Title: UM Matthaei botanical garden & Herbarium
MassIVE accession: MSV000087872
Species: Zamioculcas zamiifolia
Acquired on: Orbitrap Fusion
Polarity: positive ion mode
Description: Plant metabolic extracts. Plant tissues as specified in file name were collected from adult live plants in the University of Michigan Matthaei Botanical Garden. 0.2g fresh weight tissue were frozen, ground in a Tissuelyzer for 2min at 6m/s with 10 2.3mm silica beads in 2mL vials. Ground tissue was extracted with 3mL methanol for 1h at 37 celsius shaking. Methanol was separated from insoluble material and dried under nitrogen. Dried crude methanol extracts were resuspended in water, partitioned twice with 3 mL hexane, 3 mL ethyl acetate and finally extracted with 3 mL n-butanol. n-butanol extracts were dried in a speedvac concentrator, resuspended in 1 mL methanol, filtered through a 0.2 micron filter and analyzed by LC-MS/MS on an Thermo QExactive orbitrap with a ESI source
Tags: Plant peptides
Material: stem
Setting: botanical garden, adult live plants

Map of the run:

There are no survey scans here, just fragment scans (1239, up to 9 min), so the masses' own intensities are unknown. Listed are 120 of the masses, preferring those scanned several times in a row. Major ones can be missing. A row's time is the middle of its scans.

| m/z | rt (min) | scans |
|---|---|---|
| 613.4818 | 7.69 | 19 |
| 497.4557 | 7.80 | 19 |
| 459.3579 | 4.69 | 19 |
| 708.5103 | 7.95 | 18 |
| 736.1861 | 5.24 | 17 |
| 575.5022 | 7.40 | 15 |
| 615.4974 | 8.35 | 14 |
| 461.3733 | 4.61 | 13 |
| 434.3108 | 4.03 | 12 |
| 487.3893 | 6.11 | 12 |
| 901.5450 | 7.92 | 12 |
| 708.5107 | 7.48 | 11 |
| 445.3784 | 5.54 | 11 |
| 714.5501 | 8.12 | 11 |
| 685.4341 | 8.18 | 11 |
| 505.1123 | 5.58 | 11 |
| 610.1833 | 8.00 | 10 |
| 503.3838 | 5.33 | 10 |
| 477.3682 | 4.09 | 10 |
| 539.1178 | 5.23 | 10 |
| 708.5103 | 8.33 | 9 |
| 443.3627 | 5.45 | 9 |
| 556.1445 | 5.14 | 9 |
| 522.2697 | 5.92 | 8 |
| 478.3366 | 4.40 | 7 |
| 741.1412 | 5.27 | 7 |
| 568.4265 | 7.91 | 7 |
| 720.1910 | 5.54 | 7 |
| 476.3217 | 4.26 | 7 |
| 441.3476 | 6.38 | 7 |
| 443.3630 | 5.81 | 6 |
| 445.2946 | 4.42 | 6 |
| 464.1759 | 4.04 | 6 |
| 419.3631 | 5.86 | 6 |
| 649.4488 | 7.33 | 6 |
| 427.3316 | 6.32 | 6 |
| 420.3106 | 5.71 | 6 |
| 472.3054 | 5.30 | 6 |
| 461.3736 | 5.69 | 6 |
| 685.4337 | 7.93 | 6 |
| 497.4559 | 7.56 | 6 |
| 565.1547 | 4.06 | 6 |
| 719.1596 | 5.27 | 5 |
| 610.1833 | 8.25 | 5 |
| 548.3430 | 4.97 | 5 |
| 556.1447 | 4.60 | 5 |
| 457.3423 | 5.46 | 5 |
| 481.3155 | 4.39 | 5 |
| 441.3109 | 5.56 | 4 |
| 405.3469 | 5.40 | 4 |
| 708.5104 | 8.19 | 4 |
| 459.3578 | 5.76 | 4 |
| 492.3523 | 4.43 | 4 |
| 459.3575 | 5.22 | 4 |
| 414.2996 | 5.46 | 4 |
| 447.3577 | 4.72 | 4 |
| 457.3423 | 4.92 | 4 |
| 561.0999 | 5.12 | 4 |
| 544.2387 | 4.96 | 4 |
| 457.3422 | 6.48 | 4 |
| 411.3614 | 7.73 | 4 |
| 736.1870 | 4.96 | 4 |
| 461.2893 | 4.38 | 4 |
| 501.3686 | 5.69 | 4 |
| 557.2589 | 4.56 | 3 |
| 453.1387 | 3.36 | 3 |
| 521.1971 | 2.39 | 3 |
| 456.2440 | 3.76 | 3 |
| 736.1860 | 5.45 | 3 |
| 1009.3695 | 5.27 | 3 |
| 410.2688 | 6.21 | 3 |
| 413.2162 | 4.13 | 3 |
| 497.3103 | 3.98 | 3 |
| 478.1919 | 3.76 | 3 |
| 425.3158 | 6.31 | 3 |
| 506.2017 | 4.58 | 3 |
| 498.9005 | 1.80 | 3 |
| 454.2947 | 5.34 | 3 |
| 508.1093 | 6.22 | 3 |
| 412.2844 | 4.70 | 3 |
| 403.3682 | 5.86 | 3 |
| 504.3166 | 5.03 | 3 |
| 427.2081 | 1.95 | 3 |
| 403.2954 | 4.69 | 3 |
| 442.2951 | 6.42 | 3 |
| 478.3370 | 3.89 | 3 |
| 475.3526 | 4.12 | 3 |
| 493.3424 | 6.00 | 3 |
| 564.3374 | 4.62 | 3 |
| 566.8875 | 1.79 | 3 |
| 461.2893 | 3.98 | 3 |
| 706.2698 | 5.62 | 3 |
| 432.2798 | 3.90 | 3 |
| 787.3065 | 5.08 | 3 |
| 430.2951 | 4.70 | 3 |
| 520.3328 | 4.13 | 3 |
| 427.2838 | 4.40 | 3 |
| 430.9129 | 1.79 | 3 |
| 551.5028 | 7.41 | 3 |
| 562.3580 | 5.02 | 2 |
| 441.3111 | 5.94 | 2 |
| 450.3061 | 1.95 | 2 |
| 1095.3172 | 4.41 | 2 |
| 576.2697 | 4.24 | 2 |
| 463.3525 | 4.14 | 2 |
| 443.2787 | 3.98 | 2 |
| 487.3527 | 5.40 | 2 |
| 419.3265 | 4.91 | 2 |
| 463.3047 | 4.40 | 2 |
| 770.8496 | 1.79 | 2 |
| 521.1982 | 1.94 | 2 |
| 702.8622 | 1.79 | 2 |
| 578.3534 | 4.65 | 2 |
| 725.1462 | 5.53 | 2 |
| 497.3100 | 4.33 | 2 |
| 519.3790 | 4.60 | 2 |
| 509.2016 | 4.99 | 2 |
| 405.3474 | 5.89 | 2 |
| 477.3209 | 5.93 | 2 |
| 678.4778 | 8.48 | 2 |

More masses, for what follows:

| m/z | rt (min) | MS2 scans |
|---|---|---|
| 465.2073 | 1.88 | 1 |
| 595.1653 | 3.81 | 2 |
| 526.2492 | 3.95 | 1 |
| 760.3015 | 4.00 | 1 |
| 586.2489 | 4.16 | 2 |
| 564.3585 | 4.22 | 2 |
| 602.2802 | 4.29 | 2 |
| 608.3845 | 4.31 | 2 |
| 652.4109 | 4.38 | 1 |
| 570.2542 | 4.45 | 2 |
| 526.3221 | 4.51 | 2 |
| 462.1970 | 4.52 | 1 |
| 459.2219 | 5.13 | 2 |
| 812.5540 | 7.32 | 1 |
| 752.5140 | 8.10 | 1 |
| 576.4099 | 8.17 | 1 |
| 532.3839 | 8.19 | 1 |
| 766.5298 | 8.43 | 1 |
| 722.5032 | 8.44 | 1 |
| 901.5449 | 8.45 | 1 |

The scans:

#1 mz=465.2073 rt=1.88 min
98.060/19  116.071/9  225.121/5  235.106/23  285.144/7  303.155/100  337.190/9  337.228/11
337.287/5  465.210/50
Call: Mass differences fit C6H10O5 to 303.155. Tentatively COC1=C(NC(CCC(N)=O)COC2OC(CO)C(O)C(O)C2O)CC(O)(CO)CC1=O or a related isomer (C19H32N2O11, [M+H]+).
Ranked candidates for C19H32N2O11 [M+H]+:
  COC1=C(NC(CCC(N)=O)COC2OC(CO)C(O)C(O)C2O)CC(O)(CO)CC1=O (38%)
  COC1=C(NC(CCC(N)=O)COC2C(CO)OC(O)C(O)C2O)CC(O)(CO)CC1=O (18%)
  COC1=C(NC(CO)CCC(N)=O)CC(CO)(OC2C(CO)OC(O)C(O)C2O)CC1=O (3%)
  other (41%)

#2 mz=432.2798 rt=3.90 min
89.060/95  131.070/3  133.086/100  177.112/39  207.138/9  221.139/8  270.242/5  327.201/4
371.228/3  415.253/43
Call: Mass differences fit NH3 to 415.253. Likely Nonaethylene glycol, OCCOCCOCCOCCOCCOCCOCCOCCOCCO (C18H38O10, [M+NH4]+). Class: Organooxygen compounds.
Ranked candidates for C18H38O10 [M+NH4]+:
  Nonaethylene glycol, OCCOCCOCCOCCOCCOCCOCCOCCOCCO (88%)
  other (12%)

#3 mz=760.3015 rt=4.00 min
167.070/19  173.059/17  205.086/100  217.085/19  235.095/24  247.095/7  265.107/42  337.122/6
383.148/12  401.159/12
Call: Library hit: Eleutheroside E; C34H46O18; [M+NH4]+; COc1cc(C2OCC3C(c4cc(OC)c(OC5OC(CO)C(O)C(O)C5O)c(OC)c4)OCC23)cc(OC)c1OC1OC(CO)C(O)C(O)C1O. Isomers are not excluded.

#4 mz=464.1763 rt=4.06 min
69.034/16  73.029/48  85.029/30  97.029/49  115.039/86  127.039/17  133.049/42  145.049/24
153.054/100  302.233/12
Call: Fragments: 153.054 C8H9O3+, 115.039 C5H7O3+, 97.029 C5H5O2+. [M+NH4]+ of Gaultherin (C19H26O12); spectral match. COC(=O)c1ccccc1OC1OC(COC2OCC(O)C(O)C2O)C(O)C(O)C1O No standard was run, so an isomer is possible.

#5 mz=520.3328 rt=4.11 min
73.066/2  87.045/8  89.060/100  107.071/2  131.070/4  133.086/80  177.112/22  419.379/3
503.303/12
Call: C22H46O12, seen as [M+NH4]+. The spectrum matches undecaethylene glycol, OCCOCCOCCOCCOCCOCCOCCOCCOCCOCCOCCO (MSI level 2).

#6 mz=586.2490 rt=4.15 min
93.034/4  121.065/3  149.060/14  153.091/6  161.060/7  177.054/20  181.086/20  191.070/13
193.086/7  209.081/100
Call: Fragments: 209.081 C11H13O4+, 191.070 C11H11O3+, 181.086 C10H13O3+, 177.054 C10H9O3+, 161.060 C10H9O2+, 149.060 C9H9O2+. Tentatively Citrusin B, COc1cc(C(O)C(CO)Oc2c(OC)cc(C=CCO)cc2OC)ccc1OC1OC(CO)C(O)C(O)C1O or a related isomer (C27H36O13, [M+NH4]+).
Ranked candidates for C27H36O13 [M+NH4]+:
  Citrusin B, COc1cc(C(O)C(CO)Oc2c(OC)cc(C=CCO)cc2OC)ccc1OC1OC(CO)C(O)C(O)C1O (30%)
  Guaiacylglycerol beta-sinapyl ether 7-O-glucoside, COc1cc(C(OC2OC(CO)C(O)C(O)C2O)C(CO)Oc2c(OC)cc(C=CCO)cc2OC)ccc1O (11%)
  COc1cc(C(O)C(CO)Oc2c(OC)cc(C=CCOC3OC(CO)C(O)C(O)C3O)cc2OC)ccc1O (3%)
  other (56%)

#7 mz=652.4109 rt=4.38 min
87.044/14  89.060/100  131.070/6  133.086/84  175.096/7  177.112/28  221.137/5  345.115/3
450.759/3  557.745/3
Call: Peaks explained: 133.086 C6H13O3+, 89.060 C4H9O2+. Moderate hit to HO-PEG14-OH, O(CCOCCOCCO)CCOCCOCCOCCOCCOCCOCCOCCOCCOCCOCCO; C28H58O15 as [M+NH4]+. The formula is firmer than the structure.

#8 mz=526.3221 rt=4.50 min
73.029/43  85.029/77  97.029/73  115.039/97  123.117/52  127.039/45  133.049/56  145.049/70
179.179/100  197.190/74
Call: Peaks explained: 179.179 C13H23+, 115.039 C5H7O3+, 85.029 C4H5O2+. Tentatively CC(O)CCC1C(C)CC(OC2OC(COC3OCC(O)(CO)C3O)C(O)C(O)C2O)CC1(C)C or a related isomer (C24H44O11, [M+NH4]+).

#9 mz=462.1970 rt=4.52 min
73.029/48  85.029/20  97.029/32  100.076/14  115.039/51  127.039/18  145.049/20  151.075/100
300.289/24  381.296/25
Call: Fragment formulas: 151.075 C9H11O2+, 115.039 C5H7O3+. Tentatively C=CCc1ccc(O)c(OC2OC(COC3OCC(O)C(O)C3O)C(O)C(O)C2O)c1 or a related isomer (C20H28O11, [M+NH4]+).
Ranked candidates for C20H28O11 [M+NH4]+:
  Forsythenside L, C=CCc1ccc(OC2OC(COC3OCC(O)C(O)C3O)C(O)C(O)C2O)c(O)c1 (11%)
  C=CCc1ccc(O)c(OC2OC(COC3OCC(O)C(O)C3O)C(O)C(O)C2O)c1 (11%)
  other (78%)

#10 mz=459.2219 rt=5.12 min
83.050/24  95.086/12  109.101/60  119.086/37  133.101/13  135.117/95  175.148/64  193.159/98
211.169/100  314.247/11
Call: Mass differences fit C12H20O10 to 135.117. Tentatively CC1=CC(=O)CC(C)(C)C1CCC(C)OC1OC(COC(=O)CC(=O)O)C(O)C(O)C1O or a related isomer (C22H34O10, [M+H]+).

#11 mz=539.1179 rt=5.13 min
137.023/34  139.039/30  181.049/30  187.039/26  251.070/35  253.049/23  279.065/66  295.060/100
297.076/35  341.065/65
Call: Lithospermic acid, O=C(C=Cc1ccc(O)c2c1C(C(=O)O)C(c1ccc(O)c(O)c1)O2)OC(Cc1ccc(O)c(O)c1)C(=O)O or a close isomer (C27H22O12, [M+H]+).
Ranked candidates for C27H22O12 [M+H]+:
  Lithospermic acid, O=C(C=Cc1ccc(O)c2c1C(C(=O)O)C(c1ccc(O)c(O)c1)O2)OC(Cc1ccc(O)c(O)c1)C(=O)O (19%)
  O=C(O)C=Cc1ccc(O)c2c1C(C(=O)OC(Cc1ccc(O)c(O)c1)C(=O)O)C(c1ccc(O)c(O)c1)O2 (11%)
  O=C(O)C=Cc1ccc(O)c(O)c1C(=Cc1ccc(O)c(O)c1)C(=O)OC(Cc1ccc(O)c(O)c1)C(=O)O (3%)
  other (67%)

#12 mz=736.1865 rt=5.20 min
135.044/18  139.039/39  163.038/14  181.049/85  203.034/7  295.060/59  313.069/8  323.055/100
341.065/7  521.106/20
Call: Fragments: 323.055 C18H11O6+, 181.049 C9H9O4+. [M+NH4]+ of Salvianolic acid B (C36H30O16); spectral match. O=C(C=Cc1ccc(O)c2c1C(C(=O)OC(Cc1ccc(O)c(O)c1)C(=O)O)C(c1ccc(O)c(O)c1)O2)OC(Cc1ccc(O)c(O)c1)C(=O)O

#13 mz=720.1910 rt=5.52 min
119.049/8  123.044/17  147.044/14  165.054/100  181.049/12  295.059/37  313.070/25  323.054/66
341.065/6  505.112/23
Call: Tentatively O=C(C=Cc1ccc(O)c2c1C(C(=O)OC(Cc1ccc(O)cc1)C(=O)O)C(c1ccc(O)c(O)c1)O2)OC(Cc1ccc(O)c(O)c1)C(=O)O or a related isomer (C36H30O15, [M+NH4]+).
Ranked candidates for C36H30O15 [M+NH4]+:
  O=C(C=Cc1ccc(O)c2c1C(C(=O)OC(Cc1ccc(O)cc1)C(=O)O)C(c1ccc(O)c(O)c1)O2)OC(Cc1ccc(O)c(O)c1)C(=O)O (32%)
  O=C(C=Cc1ccc(O)c2c1C(C(=O)OC(Cc1ccc(O)c(O)c1)C(=O)O)C(c1ccc(O)c(O)c1)O2)OC(Cc1ccc(O)cc1)C(=O)O (in silico) (7%)
  other (61%)

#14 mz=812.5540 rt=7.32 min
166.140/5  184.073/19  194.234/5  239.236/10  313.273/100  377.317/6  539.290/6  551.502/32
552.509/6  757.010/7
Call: SQDG 16:0_16:0, C41H78O12S, [M+NH4]+; sulfoquinovosyldiacylglycerol by its class-specific fragments.

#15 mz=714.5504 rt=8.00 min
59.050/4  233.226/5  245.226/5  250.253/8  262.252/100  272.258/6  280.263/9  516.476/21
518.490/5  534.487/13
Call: Mass differences fit C6H12O6 to 534.487. Tentatively the lipid HexCer 34:2;O3 (C40H75NO9, [M+H]+).

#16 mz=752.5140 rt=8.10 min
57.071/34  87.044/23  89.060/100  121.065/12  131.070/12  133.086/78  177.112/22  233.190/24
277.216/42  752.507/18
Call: Assigned ions: 277.216 C18H29O2+, 133.086 C6H13O3+, 89.060 C4H9O2+, 57.071 C4H9+. Likely CC(C)(C)CC(C)(C)c1ccc(OCCOCCOCCOCCOCCOCCOCCOCCOCCOCCOCCOCCO)cc1 (C38H70O13, [M+NH4]+).
Ranked candidates for C38H70O13 [M+NH4]+:
  CC(C)(C)CC(C)(C)c1ccc(OCCOCCOCCOCCOCCOCCOCCOCCOCCOCCOCCOCCO)cc1 (74%)
  CCCCCCCCc1ccc(OCCOCCOCCOCCOCCOCCOCCOCCOCCOCCOCCOCCO)cc1 (4%)
  other (22%)

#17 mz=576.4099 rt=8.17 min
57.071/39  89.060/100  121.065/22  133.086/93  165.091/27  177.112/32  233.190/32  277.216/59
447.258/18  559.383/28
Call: Mass differences fit NH3 to 559.383. Fragments: 133.086 C6H13O3+, 89.060 C4H9O2+. [M+NH4]+ of C30H54O9; best candidate, uncertain: Anapoe-X-114, CC(C)(C)CC(C)(C)c1ccc(OCCOCCOCCOCCOCCOCCOCCOCCO)cc1.
Ranked candidates for C30H54O9 [M+NH4]+:
  Anapoe-X-114, CC(C)(C)CC(C)(C)c1ccc(OCCOCCOCCOCCOCCOCCOCCOCCO)cc1 (54%)
  CCCCCCCCc1ccc(OCCOCCOCCOCCOCCOCCOCCOCCO)cc1 (11%)
  other (35%)

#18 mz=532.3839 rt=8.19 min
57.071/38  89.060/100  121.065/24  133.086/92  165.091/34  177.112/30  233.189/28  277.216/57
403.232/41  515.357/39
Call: Mass differences fit NH3 to 515.357. Likely CC(C)(C)CC(C)(C)c1ccc(OCCOCCOCCOCCOCCOCCOCCO)cc1 (C28H50O8, [M+NH4]+).
Ranked candidates for C28H50O8 [M+NH4]+:
  CC(C)(C)CC(C)(C)c1ccc(OCCOCCOCCOCCOCCOCCOCCO)cc1 (79%)
  other (21%)

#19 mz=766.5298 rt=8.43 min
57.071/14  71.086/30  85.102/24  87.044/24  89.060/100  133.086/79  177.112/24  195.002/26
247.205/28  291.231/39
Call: Fragments: 291.231 C19H31O2+, 133.086 C6H13O3+, 89.060 C4H9O2+, 71.086 C5H11+. Tentatively CCCCCCCCCc1ccc(OCCOCCOCCOCCOCCOCCOCCOCCOCCOCCOCCOCCO)cc1 or a related isomer (C39H72O13, [M+NH4]+).
Ranked candidates for C39H72O13 [M+NH4]+:
  CCCCCCCCCc1ccc(OCCOCCOCCOCCOCCOCCOCCOCCOCCOCCOCCOCCO)cc1 (33%)
  CCCCCCC(C)(C)c1ccc(OCCOCCOCCOCCOCCOCCOCCOCCOCCOCCOCCOCCO)cc1 (4%)
  other (63%)

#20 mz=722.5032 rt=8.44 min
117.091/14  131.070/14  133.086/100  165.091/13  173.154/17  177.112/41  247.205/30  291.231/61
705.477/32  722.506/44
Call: Mass differences fit NH3 to 705.477. Fragment formulas: 705.477 C37H69O12+, 291.231 C19H31O2+, 177.112 C8H17O4+, 133.086 C6H13O3+. Tentatively CCCCCCCCCc1ccc(OCCOCCOCCOCCOCCOCCOCCOCCOCCOCCOCCO)cc1 or a related isomer (C37H68O12, [M+NH4]+).
Ranked candidates for C37H68O12 [M+NH4]+:
  CCCCCCCCCc1ccc(OCCOCCOCCOCCOCCOCCOCCOCCOCCOCCOCCO)cc1 (39%)
  CCCCCCC(C)(C)c1ccc(OCCOCCOCCOCCOCCOCCOCCOCCOCCOCCOCCO)cc1 (5%)
  CCC(C)CCC(CC)c1ccc(OCCOCCOCCOCCOCCOCCOCCOCCOCCOCCOCCO)cc1 (5%)
  CCCCCC(C)(CC)c1ccc(OCCOCCOCCOCCOCCOCCOCCOCCOCCOCCOCCO)cc1 (4%)
  other (47%)

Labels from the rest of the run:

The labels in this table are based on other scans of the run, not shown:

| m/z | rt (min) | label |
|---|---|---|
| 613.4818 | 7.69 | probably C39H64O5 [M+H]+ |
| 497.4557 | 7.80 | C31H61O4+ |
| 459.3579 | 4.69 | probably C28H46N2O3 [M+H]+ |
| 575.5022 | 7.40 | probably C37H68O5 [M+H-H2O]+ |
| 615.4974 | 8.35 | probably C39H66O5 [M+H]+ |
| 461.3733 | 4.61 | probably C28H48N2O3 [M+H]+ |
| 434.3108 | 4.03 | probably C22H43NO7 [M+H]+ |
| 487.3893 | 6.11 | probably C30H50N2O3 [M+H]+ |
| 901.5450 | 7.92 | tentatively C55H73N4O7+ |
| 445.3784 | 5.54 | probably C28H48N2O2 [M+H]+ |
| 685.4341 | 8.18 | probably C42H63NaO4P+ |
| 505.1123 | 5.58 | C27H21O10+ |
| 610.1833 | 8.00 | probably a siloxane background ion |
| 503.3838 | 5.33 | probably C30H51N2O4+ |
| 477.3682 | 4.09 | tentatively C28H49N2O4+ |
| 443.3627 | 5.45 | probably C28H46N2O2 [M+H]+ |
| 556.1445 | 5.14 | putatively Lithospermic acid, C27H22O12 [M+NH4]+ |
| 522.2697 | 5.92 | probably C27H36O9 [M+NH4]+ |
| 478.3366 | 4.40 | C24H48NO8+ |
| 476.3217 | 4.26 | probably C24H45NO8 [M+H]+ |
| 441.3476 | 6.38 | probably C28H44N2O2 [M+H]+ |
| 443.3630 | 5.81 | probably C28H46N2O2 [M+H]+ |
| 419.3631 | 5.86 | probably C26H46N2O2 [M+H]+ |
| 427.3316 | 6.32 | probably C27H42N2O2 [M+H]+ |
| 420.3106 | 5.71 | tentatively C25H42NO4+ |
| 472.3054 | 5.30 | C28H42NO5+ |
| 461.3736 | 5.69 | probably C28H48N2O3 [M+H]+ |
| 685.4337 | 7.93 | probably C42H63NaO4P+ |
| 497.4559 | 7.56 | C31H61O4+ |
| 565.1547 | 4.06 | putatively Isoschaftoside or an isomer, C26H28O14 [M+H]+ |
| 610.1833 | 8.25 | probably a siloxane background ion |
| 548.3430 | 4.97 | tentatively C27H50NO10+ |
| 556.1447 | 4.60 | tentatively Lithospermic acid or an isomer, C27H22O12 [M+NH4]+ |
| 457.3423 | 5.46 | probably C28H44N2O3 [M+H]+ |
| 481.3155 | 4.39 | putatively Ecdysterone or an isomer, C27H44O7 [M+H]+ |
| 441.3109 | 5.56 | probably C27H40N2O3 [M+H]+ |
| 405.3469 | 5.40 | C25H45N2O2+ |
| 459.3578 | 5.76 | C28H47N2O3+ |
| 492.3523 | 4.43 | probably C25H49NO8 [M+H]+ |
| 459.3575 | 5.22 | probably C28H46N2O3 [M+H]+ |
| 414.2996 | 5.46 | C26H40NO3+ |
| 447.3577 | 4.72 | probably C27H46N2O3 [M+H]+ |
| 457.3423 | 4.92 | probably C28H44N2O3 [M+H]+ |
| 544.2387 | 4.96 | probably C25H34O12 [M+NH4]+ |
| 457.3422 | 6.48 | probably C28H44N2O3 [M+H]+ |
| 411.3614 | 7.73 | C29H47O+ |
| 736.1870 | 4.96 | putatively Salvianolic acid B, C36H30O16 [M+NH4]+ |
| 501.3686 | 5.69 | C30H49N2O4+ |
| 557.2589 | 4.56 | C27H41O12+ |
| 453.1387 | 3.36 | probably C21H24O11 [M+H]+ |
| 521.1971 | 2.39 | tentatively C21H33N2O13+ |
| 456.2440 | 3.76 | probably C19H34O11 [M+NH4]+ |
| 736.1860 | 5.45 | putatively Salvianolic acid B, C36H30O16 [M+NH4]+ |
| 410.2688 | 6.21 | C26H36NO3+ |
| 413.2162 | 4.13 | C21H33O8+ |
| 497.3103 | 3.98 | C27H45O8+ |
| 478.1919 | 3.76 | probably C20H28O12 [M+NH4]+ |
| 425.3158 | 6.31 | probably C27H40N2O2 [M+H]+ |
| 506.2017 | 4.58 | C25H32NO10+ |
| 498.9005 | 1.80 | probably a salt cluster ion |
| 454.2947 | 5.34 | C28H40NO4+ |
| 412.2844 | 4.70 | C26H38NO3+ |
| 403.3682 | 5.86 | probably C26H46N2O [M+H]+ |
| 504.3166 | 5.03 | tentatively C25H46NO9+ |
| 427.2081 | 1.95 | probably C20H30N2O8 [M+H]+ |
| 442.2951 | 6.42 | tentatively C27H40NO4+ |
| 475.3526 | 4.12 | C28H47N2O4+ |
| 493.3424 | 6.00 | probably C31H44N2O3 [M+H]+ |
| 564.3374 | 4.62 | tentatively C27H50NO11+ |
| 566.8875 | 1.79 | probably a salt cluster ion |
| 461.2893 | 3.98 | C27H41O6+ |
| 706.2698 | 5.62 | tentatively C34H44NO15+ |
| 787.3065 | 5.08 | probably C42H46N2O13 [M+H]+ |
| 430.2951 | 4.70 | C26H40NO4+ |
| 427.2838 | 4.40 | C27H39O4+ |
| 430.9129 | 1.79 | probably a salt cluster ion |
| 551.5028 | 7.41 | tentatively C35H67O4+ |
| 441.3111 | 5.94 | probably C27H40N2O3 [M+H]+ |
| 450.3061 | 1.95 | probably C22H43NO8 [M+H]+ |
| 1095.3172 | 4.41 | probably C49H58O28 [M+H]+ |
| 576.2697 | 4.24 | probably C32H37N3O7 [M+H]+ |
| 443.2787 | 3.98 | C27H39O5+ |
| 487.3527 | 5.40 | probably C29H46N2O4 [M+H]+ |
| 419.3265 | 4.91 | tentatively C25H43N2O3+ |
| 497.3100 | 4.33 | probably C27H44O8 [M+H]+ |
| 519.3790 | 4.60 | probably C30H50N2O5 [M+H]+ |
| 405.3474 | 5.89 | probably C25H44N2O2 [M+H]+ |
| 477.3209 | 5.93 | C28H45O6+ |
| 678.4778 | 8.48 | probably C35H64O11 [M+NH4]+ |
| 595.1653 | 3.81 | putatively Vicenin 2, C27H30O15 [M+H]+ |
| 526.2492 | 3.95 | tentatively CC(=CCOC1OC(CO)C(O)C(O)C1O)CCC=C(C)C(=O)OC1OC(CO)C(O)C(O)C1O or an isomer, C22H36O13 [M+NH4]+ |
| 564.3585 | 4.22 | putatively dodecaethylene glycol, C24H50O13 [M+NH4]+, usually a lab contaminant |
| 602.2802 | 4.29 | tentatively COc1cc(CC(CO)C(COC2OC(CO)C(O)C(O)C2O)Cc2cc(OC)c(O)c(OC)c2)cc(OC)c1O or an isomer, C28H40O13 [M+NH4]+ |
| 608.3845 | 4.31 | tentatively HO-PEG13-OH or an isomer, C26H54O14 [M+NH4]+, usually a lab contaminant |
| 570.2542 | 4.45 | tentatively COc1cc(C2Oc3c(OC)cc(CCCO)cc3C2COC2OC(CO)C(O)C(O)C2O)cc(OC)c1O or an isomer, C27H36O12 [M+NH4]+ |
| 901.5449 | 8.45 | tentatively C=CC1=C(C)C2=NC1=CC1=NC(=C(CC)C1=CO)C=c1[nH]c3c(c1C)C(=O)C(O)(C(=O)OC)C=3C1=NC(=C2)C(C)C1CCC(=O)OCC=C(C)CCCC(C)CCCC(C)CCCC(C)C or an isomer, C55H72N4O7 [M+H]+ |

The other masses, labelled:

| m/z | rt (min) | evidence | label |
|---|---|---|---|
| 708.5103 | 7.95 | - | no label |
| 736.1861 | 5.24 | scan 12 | putatively Salvianolic acid B, C36H30O16 [M+NH4]+ |
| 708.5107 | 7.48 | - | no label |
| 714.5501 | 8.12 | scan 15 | tentatively HexCer 34:2;O3, C40H75NO9 [M+H]+ |
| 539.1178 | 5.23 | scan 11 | Lithospermic acid or an isomer, C27H22O12 [M+H]+ |
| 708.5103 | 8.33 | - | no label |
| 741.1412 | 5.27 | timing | probably [M+Na]+ of the molecule that gives 736.1861 (putatively Salvianolic acid B) |
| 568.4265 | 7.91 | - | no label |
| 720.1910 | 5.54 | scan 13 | tentatively O=C(C=Cc1ccc(O)c2c1C(C(=O)OC(Cc1ccc(O)cc1)C(=O)O)C(c1ccc(O)c(O)c1)O2)OC(Cc1ccc(O)c(O)c1)C(=O)O or an isomer, C36H30O15 [M+NH4]+ |
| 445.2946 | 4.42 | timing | probably [M+H-2H2O]+ of the molecule that gives 481.3155 (putatively Ecdysterone or an isomer) |
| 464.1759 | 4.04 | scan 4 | putatively Gaultherin or an isomer, C19H26O12 [M+NH4]+ |
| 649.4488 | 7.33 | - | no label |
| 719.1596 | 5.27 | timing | probably [M+H]+ of the molecule that gives 736.1861 (putatively Salvianolic acid B) |
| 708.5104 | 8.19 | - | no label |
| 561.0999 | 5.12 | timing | probably [M+Na]+ of the molecule that gives 556.1445 (putatively Lithospermic acid) |
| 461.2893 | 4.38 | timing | probably [M+H-2H2O]+ of the molecule that gives 497.3100 (C27H44O8) |
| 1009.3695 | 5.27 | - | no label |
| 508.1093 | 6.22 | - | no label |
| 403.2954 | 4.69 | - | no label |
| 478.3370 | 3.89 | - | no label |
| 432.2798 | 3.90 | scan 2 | likely Nonaethylene glycol, C18H38O10 [M+NH4]+, usually a lab contaminant |
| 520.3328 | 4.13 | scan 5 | putatively undecaethylene glycol, C22H46O12 [M+NH4]+, usually a lab contaminant |
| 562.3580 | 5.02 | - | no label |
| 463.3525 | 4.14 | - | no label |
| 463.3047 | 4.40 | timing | probably [M+H-H2O]+ of the molecule that gives 481.3155 (putatively Ecdysterone or an isomer) |
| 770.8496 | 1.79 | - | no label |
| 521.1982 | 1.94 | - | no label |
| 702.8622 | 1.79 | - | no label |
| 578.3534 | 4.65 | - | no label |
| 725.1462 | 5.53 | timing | probably [M+Na]+ of the molecule that gives 720.1910 (C36H30O15) |
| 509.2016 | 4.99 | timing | probably [M+H-H2O]+ of the molecule that gives 544.2387 (C25H34O12) |
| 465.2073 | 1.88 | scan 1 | tentatively COC1=C(NC(CCC(N)=O)COC2OC(CO)C(O)C(O)C2O)CC(O)(CO)CC1=O or an isomer, C19H32N2O11 [M+H]+ |
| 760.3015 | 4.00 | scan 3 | putatively Eleutheroside E or an isomer, C34H46O18 [M+NH4]+ |
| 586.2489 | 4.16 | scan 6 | tentatively Citrusin B or an isomer, C27H36O13 [M+NH4]+ |
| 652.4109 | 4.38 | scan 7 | tentatively HO-PEG14-OH or an isomer, C28H58O15 [M+NH4]+, usually a lab contaminant |
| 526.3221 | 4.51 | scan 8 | tentatively CC(O)CCC1C(C)CC(OC2OC(COC3OCC(O)(CO)C3O)C(O)C(O)C2O)CC1(C)C or an isomer, C24H44O11 [M+NH4]+ |
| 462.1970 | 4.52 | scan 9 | tentatively C=CCc1ccc(O)c(OC2OC(COC3OCC(O)C(O)C3O)C(O)C(O)C2O)c1 or an isomer, C20H28O11 [M+NH4]+ |
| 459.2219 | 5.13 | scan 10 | tentatively CC1=CC(=O)CC(C)(C)C1CCC(C)OC1OC(COC(=O)CC(=O)O)C(O)C(O)C1O or an isomer, C22H34O10 [M+H]+ |
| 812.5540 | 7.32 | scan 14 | SQDG 16:0_16:0, C41H78O12S [M+NH4]+ |
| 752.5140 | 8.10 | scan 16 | likely CC(C)(C)CC(C)(C)c1ccc(OCCOCCOCCOCCOCCOCCOCCOCCOCCOCCOCCOCCO)cc1, C38H70O13 [M+NH4]+, usually a lab contaminant |
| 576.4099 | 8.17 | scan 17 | tentatively Anapoe-X-114, C30H54O9 [M+NH4]+, usually a lab contaminant |
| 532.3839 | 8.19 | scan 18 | likely CC(C)(C)CC(C)(C)c1ccc(OCCOCCOCCOCCOCCOCCOCCO)cc1, C28H50O8 [M+NH4]+, usually a lab contaminant |
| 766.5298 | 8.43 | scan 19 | tentatively CCCCCCCCCc1ccc(OCCOCCOCCOCCOCCOCCOCCOCCOCCOCCOCCOCCO)cc1 or an isomer, C39H72O13 [M+NH4]+, usually a lab contaminant |
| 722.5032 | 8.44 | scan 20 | tentatively CCCCCCCCCc1ccc(OCCOCCOCCOCCOCCOCCOCCOCCOCCOCCOCCO)cc1 or an isomer, C37H68O12 [M+NH4]+, usually a lab contaminant |

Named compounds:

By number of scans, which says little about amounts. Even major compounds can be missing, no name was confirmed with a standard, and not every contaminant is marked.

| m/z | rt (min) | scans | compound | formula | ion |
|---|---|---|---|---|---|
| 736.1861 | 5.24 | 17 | putatively Salvianolic acid B | C36H30O16 | [M+NH4]+ |
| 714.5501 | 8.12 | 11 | tentatively HexCer 34:2;O3 | C40H75NO9 | [M+H]+ |
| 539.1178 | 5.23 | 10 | Lithospermic acid or an isomer | C27H22O12 | [M+H]+ |
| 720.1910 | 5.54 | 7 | tentatively O=C(C=Cc1ccc(O)c2c1C(C(=O)OC(Cc1ccc(O)cc1)C(=O)O)C(c1ccc(O)c(O)c1)O2)OC(Cc1ccc(O)c(O)c1)C(=O)O or an isomer | C36H30O15 | [M+NH4]+ |
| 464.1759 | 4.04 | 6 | putatively Gaultherin or an isomer | C19H26O12 | [M+NH4]+ |
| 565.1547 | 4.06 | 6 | putatively Isoschaftoside or an isomer | C26H28O14 | [M+H]+ |
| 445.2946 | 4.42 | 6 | putatively Ecdysterone or an isomer | C27H44O7 | probably [M+H-2H2O]+ |
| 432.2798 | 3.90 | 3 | likely Nonaethylene glycol, usually a lab contaminant | C18H38O10 | [M+NH4]+ |
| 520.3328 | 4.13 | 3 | putatively undecaethylene glycol, usually a lab contaminant | C22H46O12 | [M+NH4]+ |
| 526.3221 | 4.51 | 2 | tentatively CC(O)CCC1C(C)CC(OC2OC(COC3OCC(O)(CO)C3O)C(O)C(O)C2O)CC1(C)C or an isomer | C24H44O11 | [M+NH4]+ |
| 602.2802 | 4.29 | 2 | tentatively COc1cc(CC(CO)C(COC2OC(CO)C(O)C(O)C2O)Cc2cc(OC)c(O)c(OC)c2)cc(OC)c1O or an isomer | C28H40O13 | [M+NH4]+ |
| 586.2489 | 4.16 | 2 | tentatively Citrusin B or an isomer | C27H36O13 | [M+NH4]+ |
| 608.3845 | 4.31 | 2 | tentatively HO-PEG13-OH or an isomer, usually a lab contaminant | C26H54O14 | [M+NH4]+ |
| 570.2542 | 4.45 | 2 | tentatively COc1cc(C2Oc3c(OC)cc(CCCO)cc3C2COC2OC(CO)C(O)C(O)C2O)cc(OC)c1O or an isomer | C27H36O12 | [M+NH4]+ |
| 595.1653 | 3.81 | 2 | putatively Vicenin 2 | C27H30O15 | [M+H]+ |
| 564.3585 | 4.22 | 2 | putatively dodecaethylene glycol, usually a lab contaminant | C24H50O13 | [M+NH4]+ |
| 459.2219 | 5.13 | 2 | tentatively CC1=CC(=O)CC(C)(C)C1CCC(C)OC1OC(COC(=O)CC(=O)O)C(O)C(O)C1O or an isomer | C22H34O10 | [M+H]+ |
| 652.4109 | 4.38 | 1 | tentatively HO-PEG14-OH or an isomer, usually a lab contaminant | C28H58O15 | [M+NH4]+ |
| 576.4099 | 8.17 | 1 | tentatively Anapoe-X-114, usually a lab contaminant | C30H54O9 | [M+NH4]+ |
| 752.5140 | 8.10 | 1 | likely CC(C)(C)CC(C)(C)c1ccc(OCCOCCOCCOCCOCCOCCOCCOCCOCCOCCOCCOCCO)cc1, usually a lab contaminant | C38H70O13 | [M+NH4]+ |
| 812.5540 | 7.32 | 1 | SQDG 16:0_16:0 | C41H78O12S | [M+NH4]+ |
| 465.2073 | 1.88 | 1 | tentatively COC1=C(NC(CCC(N)=O)COC2OC(CO)C(O)C(O)C2O)CC(O)(CO)CC1=O or an isomer | C19H32N2O11 | [M+H]+ |
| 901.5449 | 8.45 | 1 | tentatively C=CC1=C(C)C2=NC1=CC1=NC(=C(CC)C1=CO)C=c1[nH]c3c(c1C)C(=O)C(O)(C(=O)OC)C=3C1=NC(=C2)C(C)C1CCC(=O)OCC=C(C)CCCC(C)CCCC(C)CCCC(C)C or an isomer | C55H72N4O7 | [M+H]+ |
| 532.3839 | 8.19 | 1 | likely CC(C)(C)CC(C)(C)c1ccc(OCCOCCOCCOCCOCCOCCOCCO)cc1, usually a lab contaminant | C28H50O8 | [M+NH4]+ |
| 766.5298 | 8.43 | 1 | tentatively CCCCCCCCCc1ccc(OCCOCCOCCOCCOCCOCCOCCOCCOCCOCCOCCOCCO)cc1 or an isomer, usually a lab contaminant | C39H72O13 | [M+NH4]+ |
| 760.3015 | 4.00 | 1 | putatively Eleutheroside E or an isomer | C34H46O18 | [M+NH4]+ |
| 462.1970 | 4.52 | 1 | tentatively C=CCc1ccc(O)c(OC2OC(COC3OCC(O)C(O)C3O)C(O)C(O)C2O)c1 or an isomer | C20H28O11 | [M+NH4]+ |
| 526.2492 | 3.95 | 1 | tentatively CC(=CCOC1OC(CO)C(O)C(O)C1O)CCC=C(C)C(=O)OC1OC(CO)C(O)C(O)C1O or an isomer | C22H36O13 | [M+NH4]+ |
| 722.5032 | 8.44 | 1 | tentatively CCCCCCCCCc1ccc(OCCOCCOCCOCCOCCOCCOCCOCCOCCOCCOCCO)cc1 or an isomer, usually a lab contaminant | C37H68O12 | [M+NH4]+ |